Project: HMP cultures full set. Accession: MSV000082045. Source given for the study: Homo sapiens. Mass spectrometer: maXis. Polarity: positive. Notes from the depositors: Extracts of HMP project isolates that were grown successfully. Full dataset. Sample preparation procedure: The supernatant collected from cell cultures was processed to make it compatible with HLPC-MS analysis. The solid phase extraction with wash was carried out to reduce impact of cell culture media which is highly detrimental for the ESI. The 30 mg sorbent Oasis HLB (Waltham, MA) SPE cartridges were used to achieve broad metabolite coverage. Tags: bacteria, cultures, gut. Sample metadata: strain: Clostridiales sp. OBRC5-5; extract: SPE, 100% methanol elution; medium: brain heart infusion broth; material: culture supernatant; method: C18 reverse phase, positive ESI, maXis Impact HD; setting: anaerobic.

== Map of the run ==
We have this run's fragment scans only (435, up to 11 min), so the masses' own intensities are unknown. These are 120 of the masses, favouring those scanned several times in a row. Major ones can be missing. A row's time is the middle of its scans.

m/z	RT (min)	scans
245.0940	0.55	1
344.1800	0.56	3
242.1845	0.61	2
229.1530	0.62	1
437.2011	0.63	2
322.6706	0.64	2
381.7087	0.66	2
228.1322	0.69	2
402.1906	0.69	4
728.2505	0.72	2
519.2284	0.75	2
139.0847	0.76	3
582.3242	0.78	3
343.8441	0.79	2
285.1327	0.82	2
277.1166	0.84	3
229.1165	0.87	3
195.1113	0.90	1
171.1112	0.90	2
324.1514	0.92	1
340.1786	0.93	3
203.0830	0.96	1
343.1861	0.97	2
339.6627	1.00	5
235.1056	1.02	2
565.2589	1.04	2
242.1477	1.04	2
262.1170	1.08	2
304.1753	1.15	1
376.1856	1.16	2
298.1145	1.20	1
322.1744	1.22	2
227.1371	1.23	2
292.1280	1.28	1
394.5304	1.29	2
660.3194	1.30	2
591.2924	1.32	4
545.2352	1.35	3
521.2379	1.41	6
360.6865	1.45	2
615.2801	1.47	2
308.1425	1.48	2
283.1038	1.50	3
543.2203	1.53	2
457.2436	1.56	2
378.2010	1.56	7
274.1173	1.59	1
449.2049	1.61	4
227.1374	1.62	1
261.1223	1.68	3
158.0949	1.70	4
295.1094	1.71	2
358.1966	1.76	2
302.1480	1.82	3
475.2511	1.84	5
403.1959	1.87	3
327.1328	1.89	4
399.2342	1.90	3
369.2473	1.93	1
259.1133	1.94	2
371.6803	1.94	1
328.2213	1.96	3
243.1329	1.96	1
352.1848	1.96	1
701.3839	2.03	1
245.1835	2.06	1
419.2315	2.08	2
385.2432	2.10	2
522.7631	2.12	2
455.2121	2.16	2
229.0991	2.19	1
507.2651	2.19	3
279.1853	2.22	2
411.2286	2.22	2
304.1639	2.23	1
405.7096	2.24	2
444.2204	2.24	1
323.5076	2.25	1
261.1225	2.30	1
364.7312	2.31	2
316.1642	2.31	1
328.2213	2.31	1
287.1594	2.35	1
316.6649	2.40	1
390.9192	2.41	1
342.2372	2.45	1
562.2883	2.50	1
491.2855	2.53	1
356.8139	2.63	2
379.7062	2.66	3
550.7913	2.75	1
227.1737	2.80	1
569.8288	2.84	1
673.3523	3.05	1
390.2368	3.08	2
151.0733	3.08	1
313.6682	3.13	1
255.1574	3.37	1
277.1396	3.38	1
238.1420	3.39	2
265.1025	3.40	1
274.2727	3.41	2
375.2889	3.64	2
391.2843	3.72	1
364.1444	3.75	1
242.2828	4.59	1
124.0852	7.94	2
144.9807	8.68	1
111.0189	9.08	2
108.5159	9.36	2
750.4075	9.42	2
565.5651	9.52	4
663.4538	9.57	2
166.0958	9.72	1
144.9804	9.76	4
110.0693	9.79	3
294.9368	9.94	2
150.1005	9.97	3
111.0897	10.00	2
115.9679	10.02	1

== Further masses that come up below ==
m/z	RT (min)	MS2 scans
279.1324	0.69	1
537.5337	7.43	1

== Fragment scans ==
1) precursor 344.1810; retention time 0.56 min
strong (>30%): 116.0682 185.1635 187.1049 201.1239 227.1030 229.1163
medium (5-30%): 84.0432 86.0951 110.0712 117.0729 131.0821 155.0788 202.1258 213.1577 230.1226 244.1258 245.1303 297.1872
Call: Likely formula C15H25N3O6 ([M+H]+, ion C15H26N3O6+). (p = 0.95).
Structure candidates for C15H25N3O6 [M+H]+, most likely first: 0.36 Glu-Val-Pro, CC(C)C(NC(=O)C(N)CCC(=O)O)C(=O)N1CCCC1C(=O)O | 0.03 Val-Glu-Pro, CC(C)C(N)C(=O)NC(CCC(=O)O)C(=O)N1CCCC1C(=O)O | 0.61 other
Fragment ions: 84.0432 = C4H6NO+ | 86.0951 = C5H12N+ | 110.0712 = C5H8N3+ | 131.0821 = C5H11N2O2+ | 185.1635 = C10H21N2O+ | 201.1239 = C9H17N2O3+ | 213.1577 = C11H21N2O2+ | 227.1030 = C10H15N2O4+ | 229.1163 = C10H17N2O4+

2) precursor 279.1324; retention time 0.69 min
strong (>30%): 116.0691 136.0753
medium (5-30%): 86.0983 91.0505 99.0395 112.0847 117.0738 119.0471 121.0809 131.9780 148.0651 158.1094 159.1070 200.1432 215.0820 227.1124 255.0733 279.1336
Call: [M+H]+ of C14H18N2O4; a weak lead is tyrosyl-proline, NC(Cc1ccc(O)cc1)C(=O)N1CCCC1C(=O)O or something close to it. (p = 0.65). Class: Carboxylic acids and derivatives.
Structure candidates for C14H18N2O4 [M+H]+, most likely first: 0.42 tyrosyl-proline, NC(Cc1ccc(O)cc1)C(=O)N1CCCC1C(=O)O | 0.58 other
Fragment ions: 91.0505 = C2H7N2O2+ | 116.0691 = C5H10NO2+ | 136.0753 = C8H10NO+ | 215.0820 = C12H11N2O2+ | 279.1336 = precursor

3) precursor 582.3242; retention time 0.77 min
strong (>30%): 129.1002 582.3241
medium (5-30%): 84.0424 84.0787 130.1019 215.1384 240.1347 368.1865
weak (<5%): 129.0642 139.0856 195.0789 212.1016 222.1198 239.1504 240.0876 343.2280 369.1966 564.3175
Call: Likely formula C26H43N7O8 ([M+H]+, ion C26H44N7O8+). (p = 0.96).
Fragment ions: 139.0856 = C7H11N2O+ | 195.0789 = C14H11O+ | 212.1016 = C9H14N3O3+ | 215.1384 = C10H19N2O3+ | 222.1198 = C6H16N5O4+ | 239.1504 = C11H19N4O2+ | 368.1865 = C11H26N7O7+ | 369.1966 = C13H29N4O8+ | 582.3241 = precursor

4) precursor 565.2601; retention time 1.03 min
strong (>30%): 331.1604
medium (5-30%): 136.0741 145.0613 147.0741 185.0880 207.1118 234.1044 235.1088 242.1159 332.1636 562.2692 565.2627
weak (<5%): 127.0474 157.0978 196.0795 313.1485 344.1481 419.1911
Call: Likely formula C25H36N6O9 ([M+H]+, ion C25H37N6O9+). (p = 0.96).
Structure candidates for C25H36N6O9 [M+H]+, most likely first: 0.10 CC(N)C(=O)NC(Cc1ccc(O)cc1)C(=O)N1CCCC1C(=O)NC(CO)C(=O)NCC(=O)NC(C)C(=O)O (in silico) | 0.03 CC(NC(=O)CNC(=O)C(CO)NC(=O)C1CCCN1C(=O)C(C)NC(=O)C(N)Cc1ccc(O)cc1)C(=O)O (in silico) | 0.87 other
Fragment ions: 145.0613 = C5H9N2O3+ | 157.0978 = C7H13N2O2+ | 207.1118 = C11H15N2O2+ | 235.1088 = C12H15N2O3+ | 242.1159 = C15H16NO2+ | 331.1604 = C13H23N4O6+ | 344.1481 = C19H22NO5+ | 565.2627 = precursor

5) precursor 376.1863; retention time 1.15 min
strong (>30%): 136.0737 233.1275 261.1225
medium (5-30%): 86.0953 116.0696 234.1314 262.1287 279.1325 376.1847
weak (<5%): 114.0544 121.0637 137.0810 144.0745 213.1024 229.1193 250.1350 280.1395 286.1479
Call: Likely Pro-Tyr-Pro, O=C(NC(Cc1ccc(O)cc1)C(=O)N1CCCC1C(=O)O)C1CCCN1 or a close isomer (C19H25N3O5, [M+H]+). (p = 0.72).
Fragment ions: 86.0953 = C5H12N+ | 114.0544 = C5H8NO2+ | 116.0696 = C5H10NO2+ | 233.1275 = C13H17N2O2+ | 261.1225 = C14H17N2O3+ | 279.1325 = C14H19N2O4+ (loss of C5H7NO) | 376.1847 = precursor

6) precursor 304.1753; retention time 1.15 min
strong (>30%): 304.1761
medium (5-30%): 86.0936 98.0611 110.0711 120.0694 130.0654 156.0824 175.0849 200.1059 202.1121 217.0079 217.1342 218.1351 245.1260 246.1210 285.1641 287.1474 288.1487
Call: [M+H]+ of C15H21N5O2; a weak lead is N=C(N)NCCCC1NC(=O)C(Cc2ccccc2)NC1=O or something close to it. This scan alone may not settle the call. (p = 0.61).
Fragment ions: 110.0711 = C5H8N3+ | 130.0654 = C9H8N+ | 200.1059 = C13H14NO+ | 217.1342 = C13H17N2O+ (loss of C2H5N3O) | 246.1210 = C13H16N3O2+ (loss of C2H6N2) | 287.1474 = C15H19N4O2+ (loss of NH3) | 304.1761 = precursor

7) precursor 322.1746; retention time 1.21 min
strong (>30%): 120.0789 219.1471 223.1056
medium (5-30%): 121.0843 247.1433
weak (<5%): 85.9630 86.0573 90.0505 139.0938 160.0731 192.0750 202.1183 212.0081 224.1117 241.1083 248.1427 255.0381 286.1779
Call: Likely Val-Phe-Gly, CC(C)C(N)C(=O)NC(Cc1ccccc1)C(=O)NCC(=O)O or a close isomer (C16H23N3O4, [M+H]+). (p = 0.75). Class: Polypeptides.
Fragment ions: 219.1471 = C13H19N2O+ | 223.1056 = C11H15N2O3+ (loss of C5H9NO) | 247.1433 = C14H19N2O2+ (loss of C2H5NO2)

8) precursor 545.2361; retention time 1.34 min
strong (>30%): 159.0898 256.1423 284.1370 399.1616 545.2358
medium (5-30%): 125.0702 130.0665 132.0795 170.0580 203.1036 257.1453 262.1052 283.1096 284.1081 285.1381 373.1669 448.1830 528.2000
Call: Likely formula C25H32N6O8 ([M+H]+, ion C25H33N6O8+). (p = 0.96).
Structure candidates for C25H32N6O8 [M+H]+, most likely first: 0.21 NC(=O)CCC(NC(=O)C(CC(=O)O)NC(=O)C(Cc1c[nH]c2ccccc12)NC(=O)C1CCCN1)C(=O)O (in silico) | 0.79 other
Fragment ions: 125.0702 = C6H9N2O+ | 132.0795 = C9H10N+ | 373.1669 = C22H21N4O2+ | 399.1616 = C15H23N6O7+ | 448.1830 = C20H26N5O7+ (loss of C5H7NO) | 545.2358 = precursor

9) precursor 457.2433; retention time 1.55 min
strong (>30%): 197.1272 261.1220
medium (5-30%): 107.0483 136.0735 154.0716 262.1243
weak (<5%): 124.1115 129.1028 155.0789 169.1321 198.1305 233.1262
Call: [M+H]+ of C24H32N4O5; a weak lead is Mabetailiamide, CC(C)C1NC(=O)C2CCCN2C(=O)C(Cc2ccc(O)cc2)NC(=O)C2CCCN2C1=O or something close to it. (p = 0.60).
Fragment ions: 107.0483 = C7H7O+ | 154.0716 = C4H12NO5+ | 197.1272 = C10H17N2O2+ | 233.1262 = C13H17N2O2+ | 261.1220 = C14H17N2O3+

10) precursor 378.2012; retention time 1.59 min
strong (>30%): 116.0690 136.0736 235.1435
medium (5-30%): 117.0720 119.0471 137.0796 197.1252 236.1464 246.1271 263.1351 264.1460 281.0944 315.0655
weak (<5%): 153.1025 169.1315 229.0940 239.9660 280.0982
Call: Likely formula C19H27N3O5 ([M+H]+, ion C19H28N3O5+). (p = 0.95).
Structure candidates for C19H27N3O5 [M+H]+, most likely first: 0.14 Tyr-Val-Pro, CC(C)C(NC(=O)C(N)Cc1ccc(O)cc1)C(=O)N1CCCC1C(=O)O | 0.07 Val-Tyr-Pro, CC(C)C(N)C(=O)NC(Cc1ccc(O)cc1)C(=O)N1CCCC1C(=O)O | 0.79 other
Fragment ions: 153.1025 = C8H13N2O+ | 235.1435 = C13H19N2O2+ | 246.1271 = C18H16N+

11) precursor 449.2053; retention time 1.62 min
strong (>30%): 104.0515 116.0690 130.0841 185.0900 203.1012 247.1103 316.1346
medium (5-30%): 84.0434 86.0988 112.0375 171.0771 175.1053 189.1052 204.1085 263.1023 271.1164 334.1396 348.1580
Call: Likely CSCCC(NC(=O)C(NC(=O)C(N)C(C)O)C(C)O)C(=O)N1CCCC1C(=O)O or a close isomer (C18H32N4O7S, [M+H]+). (p = 0.75). Class: Carboxylic acids and derivatives.
Fragment ions: 84.0434 = C4H6NO+ | 104.0515 = C4H10NS+ | 171.0771 = C7H11N2O3+ | 189.1052 = C8H17N2OS+ | 203.1012 = C8H15N2O4+ | 247.1103 = C10H19N2O3S+ | 348.1580 = C14H26N3O5S+

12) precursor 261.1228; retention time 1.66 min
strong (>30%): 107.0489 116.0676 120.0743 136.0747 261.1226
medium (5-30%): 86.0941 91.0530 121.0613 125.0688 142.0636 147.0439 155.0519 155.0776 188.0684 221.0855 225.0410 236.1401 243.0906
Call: [M+H]+ of C14H16N2O3; a weak lead is cyclo(tyrosyl-prolyl), O=C1NC(Cc2ccc(O)cc2)C(=O)N2CCCC12 or something close to it. (p = 0.58). Class: Carboxylic acids and derivatives.
Fragment ions: 91.0530 = C7H7+ | 107.0489 = C7H7O+ | 121.0613 = C3H9N2O3+ | 136.0747 = C8H10NO+ | 142.0636 = C10H8N+ | 147.0439 = C9H7O2+ | 261.1226 = precursor

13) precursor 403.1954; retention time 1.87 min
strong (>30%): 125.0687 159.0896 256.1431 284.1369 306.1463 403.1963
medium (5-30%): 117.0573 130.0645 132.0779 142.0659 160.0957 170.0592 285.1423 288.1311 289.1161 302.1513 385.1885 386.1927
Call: [M+H]+ of C20H26N4O5; a weak lead is CC(O)C(NC(=O)C(Cc1c[nH]c2ccccc12)NC(=O)C1CCCN1)C(=O)O or something close to it. (p = 0.66).
Fragment ions: 117.0573 = C8H7N+• | 130.0645 = C9H8N+ | 142.0659 = C10H8N+ | 170.0592 = C11H8NO+ | 256.1431 = C15H18N3O+ | 284.1369 = C16H18N3O2+ | 289.1161 = C15H17N2O4+ | 385.1885 = C20H25N4O4+ (loss of H2O) | 403.1963 = precursor

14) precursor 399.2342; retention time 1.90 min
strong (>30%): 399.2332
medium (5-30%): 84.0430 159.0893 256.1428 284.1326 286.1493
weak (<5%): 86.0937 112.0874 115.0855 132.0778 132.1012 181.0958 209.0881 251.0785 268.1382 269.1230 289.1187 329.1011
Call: Likely formula C17H30N6O5 ([M+H]+, ion C17H31N6O5+). (p = 0.77).
Fragment ions: 112.0874 = C5H10N3+ | 115.0855 = C5H11N2O+ | 132.1012 = C6H14NO2+ | 181.0958 = C9H13N2O2+ | 209.0881 = C5H13N4O5+ | 251.0785 = C12H13NO5+• | 256.1428 = C15H18N3O+ | 268.1382 = C11H18N5O3+ | 269.1230 = C11H17N4O4+ | 284.1326 = C11H18N5O4+ | 286.1493 = C11H20N5O4+ | 399.2332 = precursor

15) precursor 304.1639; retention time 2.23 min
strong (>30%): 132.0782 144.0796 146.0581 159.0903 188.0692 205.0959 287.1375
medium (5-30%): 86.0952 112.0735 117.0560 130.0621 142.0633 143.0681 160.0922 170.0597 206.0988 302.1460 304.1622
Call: [M+H]+ of C16H21N3O3; a weak lead is tryptophylvaline, CC(C)C(NC(=O)C(N)Cc1c[nH]c2ccccc12)C(=O)O or something close to it. (p = 0.55).
Fragment ions: 86.0952 = C5H12N+ | 117.0560 = C8H7N+• | 144.0796 = C10H10N+ | 159.0903 = C10H11N2+ | 170.0597 = C11H8NO+ | 188.0692 = C11H10NO2+ | 205.0959 = C11H13N2O2+ (loss of C5H9NO) | 287.1375 = C16H19N2O3+ (loss of NH3) | 304.1622 = precursor

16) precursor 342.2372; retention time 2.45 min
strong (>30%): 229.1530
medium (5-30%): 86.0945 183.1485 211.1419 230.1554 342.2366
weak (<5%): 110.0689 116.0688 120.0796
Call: Neutral formula C17H31N3O4 ([M+H]+); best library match diprotin A, SMILES N(C(=O)C1CCCN1C(=O)C(N)C(C)CC)C(C(=O)O)C(C)CC. No standard was run, so an isomer is possible.
Fragment ions: 183.1485 = C10H19N2O+ | 211.1419 = C11H19N2O2+ | 229.1530 = C11H21N2O3+ | 342.2366 = precursor

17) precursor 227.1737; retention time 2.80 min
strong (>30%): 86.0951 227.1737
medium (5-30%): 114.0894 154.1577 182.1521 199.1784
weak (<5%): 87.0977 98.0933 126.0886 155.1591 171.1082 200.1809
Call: [M+H]+ of C12H22N2O2; a weak lead is Cyclo(L-leucyl-leucyl), CC(C)CC1NC(=O)C(CC(C)C)NC1=O or something close to it. (p = 0.51).
Fragment ions: 86.0951 = C5H12N+ | 154.1577 = C10H20N+ (loss of C2H3NO2) | 182.1521 = C11H20NO+ (loss of CH3NO) | 199.1784 = C11H23N2O+ (loss of CO) | 227.1737 = precursor

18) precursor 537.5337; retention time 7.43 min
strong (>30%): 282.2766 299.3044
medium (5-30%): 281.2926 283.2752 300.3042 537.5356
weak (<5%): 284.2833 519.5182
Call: Likely N-[2-(hexadecanoylamino)ethyl]hexadecanamide, CCCCCCCCCCCCCCCC(=O)NCCNC(=O)CCCCCCCCCCCCCCC or a close isomer (C34H68N2O2, [M+H]+). (p = 0.72).
Fragment ions: 281.2926 = C18H37N2+ | 282.2766 = C18H36NO+ | 283.2752 = C17H35N2O+ | 299.3044 = C18H39N2O+ | 537.5356 = precursor

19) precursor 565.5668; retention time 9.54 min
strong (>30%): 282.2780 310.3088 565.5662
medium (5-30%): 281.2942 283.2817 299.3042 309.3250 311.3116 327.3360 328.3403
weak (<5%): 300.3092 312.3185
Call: Likely N-[2-(hexadecanoylamino)ethyl]octadecanamide, CCCCCCCCCCCCCCCCCC(=O)NCCNC(=O)CCCCCCCCCCCCCCC or a close isomer (C36H72N2O2, [M+H]+). (p = 0.73). Class: Fatty Acyls.
Fragment ions: 281.2942 = C18H37N2+ | 282.2780 = C18H36NO+ | 299.3042 = C18H39N2O+ | 309.3250 = C20H41N2+ | 310.3088 = C20H40NO+ | 327.3360 = C20H43N2O+ | 565.5662 = precursor

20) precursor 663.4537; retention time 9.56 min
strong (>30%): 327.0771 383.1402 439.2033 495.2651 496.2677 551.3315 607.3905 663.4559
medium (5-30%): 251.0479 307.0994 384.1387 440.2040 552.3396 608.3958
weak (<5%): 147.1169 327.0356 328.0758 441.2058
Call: Formula C42H63O4P, ion [M+H]+. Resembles Tris(2,4-di-tert-butylphenyl)phosphate (CC(C)(C)c1ccc(OP(=O)(Oc2ccc(C(C)(C)C)cc2C(C)(C)C)Oc2ccc(C(C)(C)C)cc2C(C)(C)C)c(C(C)(C)C)c1) but not peak for peak; possibly an isomer.
Fragment ions: 383.1402 = C22H24O4P+ | 439.2033 = C26H32O4P+ | 495.2651 = C30H40O4P+ | 607.3905 = C38H56O4P+ (loss of C4H8) | 663.4559 = precursor

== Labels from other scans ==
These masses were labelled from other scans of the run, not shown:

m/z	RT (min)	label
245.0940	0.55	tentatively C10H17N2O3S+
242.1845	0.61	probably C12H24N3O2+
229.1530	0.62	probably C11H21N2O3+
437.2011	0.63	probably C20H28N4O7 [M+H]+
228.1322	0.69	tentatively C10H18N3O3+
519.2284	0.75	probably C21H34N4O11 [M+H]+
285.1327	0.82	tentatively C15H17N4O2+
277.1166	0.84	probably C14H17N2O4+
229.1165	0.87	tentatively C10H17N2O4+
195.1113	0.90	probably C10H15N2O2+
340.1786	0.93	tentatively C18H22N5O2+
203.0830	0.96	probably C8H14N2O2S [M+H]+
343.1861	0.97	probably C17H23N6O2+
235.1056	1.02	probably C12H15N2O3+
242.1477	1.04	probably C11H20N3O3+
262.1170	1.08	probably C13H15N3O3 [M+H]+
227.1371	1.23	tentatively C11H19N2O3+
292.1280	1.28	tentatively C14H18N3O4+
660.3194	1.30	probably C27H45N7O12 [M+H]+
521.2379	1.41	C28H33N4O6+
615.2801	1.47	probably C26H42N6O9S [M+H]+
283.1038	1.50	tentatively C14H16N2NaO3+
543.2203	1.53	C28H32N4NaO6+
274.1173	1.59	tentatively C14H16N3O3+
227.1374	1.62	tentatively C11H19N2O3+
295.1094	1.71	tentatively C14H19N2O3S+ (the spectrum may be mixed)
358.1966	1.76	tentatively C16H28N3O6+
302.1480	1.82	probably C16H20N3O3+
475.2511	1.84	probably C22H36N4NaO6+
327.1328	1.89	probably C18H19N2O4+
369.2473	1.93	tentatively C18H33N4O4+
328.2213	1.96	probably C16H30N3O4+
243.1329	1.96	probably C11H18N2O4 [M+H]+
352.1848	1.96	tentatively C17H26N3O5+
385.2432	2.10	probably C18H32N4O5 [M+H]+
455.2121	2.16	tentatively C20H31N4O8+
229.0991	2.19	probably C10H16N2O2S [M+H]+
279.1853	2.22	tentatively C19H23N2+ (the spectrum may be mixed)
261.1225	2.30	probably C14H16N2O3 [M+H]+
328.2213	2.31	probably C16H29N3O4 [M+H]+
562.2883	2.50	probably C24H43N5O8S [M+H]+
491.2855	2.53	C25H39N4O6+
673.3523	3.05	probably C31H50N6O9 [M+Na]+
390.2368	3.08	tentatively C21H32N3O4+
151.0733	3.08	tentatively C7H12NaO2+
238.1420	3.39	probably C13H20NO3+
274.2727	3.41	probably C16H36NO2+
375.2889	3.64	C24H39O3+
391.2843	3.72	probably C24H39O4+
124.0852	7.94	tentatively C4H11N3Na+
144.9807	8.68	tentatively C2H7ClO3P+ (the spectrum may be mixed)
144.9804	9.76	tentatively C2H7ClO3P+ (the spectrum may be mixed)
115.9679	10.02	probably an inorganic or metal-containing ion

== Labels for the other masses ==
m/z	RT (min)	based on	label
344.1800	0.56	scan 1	probably C15H25N3O6 [M+H]+
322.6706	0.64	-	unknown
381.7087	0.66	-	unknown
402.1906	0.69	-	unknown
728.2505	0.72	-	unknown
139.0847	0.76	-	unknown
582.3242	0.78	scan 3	probably C26H43N7O8 [M+H]+
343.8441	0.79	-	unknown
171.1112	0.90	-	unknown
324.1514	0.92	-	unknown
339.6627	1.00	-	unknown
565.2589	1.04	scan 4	probably C25H36N6O9 [M+H]+
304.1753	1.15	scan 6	tentatively N=C(N)NCCCC1NC(=O)C(Cc2ccccc2)NC1=O or an isomer, C15H21N5O2 [M+H]+
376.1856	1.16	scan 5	likely Pro-Tyr-Pro or an isomer, C19H25N3O5 [M+H]+
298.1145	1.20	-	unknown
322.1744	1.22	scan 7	likely Val-Phe-Gly or an isomer, C16H23N3O4 [M+H]+
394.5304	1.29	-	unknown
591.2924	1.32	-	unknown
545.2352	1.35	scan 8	probably C25H32N6O8 [M+H]+
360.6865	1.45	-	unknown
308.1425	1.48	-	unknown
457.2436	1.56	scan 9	tentatively Mabetailiamide or an isomer, C24H32N4O5 [M+H]+
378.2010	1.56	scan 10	probably C19H27N3O5 [M+H]+
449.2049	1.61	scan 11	likely CSCCC(NC(=O)C(NC(=O)C(N)C(C)O)C(C)O)C(=O)N1CCCC1C(=O)O or an isomer, C18H32N4O7S [M+H]+
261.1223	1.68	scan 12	tentatively cyclo(tyrosyl-prolyl) or an isomer, C14H16N2O3 [M+H]+
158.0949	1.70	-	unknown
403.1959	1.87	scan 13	tentatively CC(O)C(NC(=O)C(Cc1c[nH]c2ccccc12)NC(=O)C1CCCN1)C(=O)O or an isomer, C20H26N4O5 [M+H]+
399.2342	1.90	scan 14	probably C17H30N6O5 [M+H]+
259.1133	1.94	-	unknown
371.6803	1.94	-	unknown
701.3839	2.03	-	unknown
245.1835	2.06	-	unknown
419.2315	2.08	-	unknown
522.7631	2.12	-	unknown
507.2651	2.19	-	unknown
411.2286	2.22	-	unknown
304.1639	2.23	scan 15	tentatively tryptophylvaline or an isomer, C16H21N3O3 [M+H]+
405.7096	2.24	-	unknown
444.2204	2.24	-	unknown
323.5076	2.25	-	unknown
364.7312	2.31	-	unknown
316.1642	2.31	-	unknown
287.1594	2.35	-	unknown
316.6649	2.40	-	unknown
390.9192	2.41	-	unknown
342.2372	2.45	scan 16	putatively diprotin A or an isomer, C17H31N3O4 [M+H]+
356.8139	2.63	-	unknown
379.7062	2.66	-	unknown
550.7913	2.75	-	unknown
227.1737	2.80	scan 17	tentatively Cyclo(L-leucyl-leucyl) or an isomer, C12H22N2O2 [M+H]+
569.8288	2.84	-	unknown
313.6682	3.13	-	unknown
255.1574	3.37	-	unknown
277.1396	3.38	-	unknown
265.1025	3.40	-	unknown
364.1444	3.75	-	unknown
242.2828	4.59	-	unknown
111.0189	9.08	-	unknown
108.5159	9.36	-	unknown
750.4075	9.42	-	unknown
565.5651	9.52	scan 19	likely N-[2-(hexadecanoylamino)ethyl]octadecanamide or an isomer, C36H72N2O2 [M+H]+, usually a lab contaminant
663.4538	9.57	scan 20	tentatively Tris(2,4-di-tert-butylphenyl)phosphate or an isomer, C42H63O4P [M+H]+, usually a lab contaminant
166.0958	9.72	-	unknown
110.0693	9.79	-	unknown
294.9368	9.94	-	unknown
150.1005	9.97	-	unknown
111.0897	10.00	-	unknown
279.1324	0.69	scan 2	tentatively tyrosyl-proline or an isomer, C14H18N2O4 [M+H]+
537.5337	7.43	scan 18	likely N-[2-(hexadecanoylamino)ethyl]hexadecanamide or an isomer, C34H68N2O2 [M+H]+, usually a lab contaminant

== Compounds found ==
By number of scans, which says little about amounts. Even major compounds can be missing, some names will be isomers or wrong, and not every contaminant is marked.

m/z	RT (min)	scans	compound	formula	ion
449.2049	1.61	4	likely CSCCC(NC(=O)C(NC(=O)C(N)C(C)O)C(C)O)C(=O)N1CCCC1C(=O)O or an isomer	C18H32N4O7S	[M+H]+
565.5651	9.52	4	likely N-[2-(hexadecanoylamino)ethyl]octadecanamide or an isomer, usually a lab contaminant	C36H72N2O2	[M+H]+
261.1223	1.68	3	tentatively cyclo(tyrosyl-prolyl) or an isomer	C14H16N2O3	[M+H]+
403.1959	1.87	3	tentatively CC(O)C(NC(=O)C(Cc1c[nH]c2ccccc12)NC(=O)C1CCCN1)C(=O)O or an isomer	C20H26N4O5	[M+H]+
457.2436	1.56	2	tentatively Mabetailiamide or an isomer	C24H32N4O5	[M+H]+
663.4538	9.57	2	tentatively Tris(2,4-di-tert-butylphenyl)phosphate or an isomer, usually a lab contaminant	C42H63O4P	[M+H]+
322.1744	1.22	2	likely Val-Phe-Gly or an isomer	C16H23N3O4	[M+H]+
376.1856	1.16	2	likely Pro-Tyr-Pro or an isomer	C19H25N3O5	[M+H]+
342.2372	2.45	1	putatively diprotin A or an isomer	C17H31N3O4	[M+H]+
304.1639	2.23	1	tentatively tryptophylvaline or an isomer	C16H21N3O3	[M+H]+
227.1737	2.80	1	tentatively Cyclo(L-leucyl-leucyl) or an isomer	C12H22N2O2	[M+H]+
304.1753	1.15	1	tentatively N=C(N)NCCCC1NC(=O)C(Cc2ccccc2)NC1=O or an isomer	C15H21N5O2	[M+H]+
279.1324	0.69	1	tentatively tyrosyl-proline or an isomer	C14H18N2O4	[M+H]+
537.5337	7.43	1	likely N-[2-(hexadecanoylamino)ethyl]hexadecanamide or an isomer, usually a lab contaminant	C34H68N2O2	[M+H]+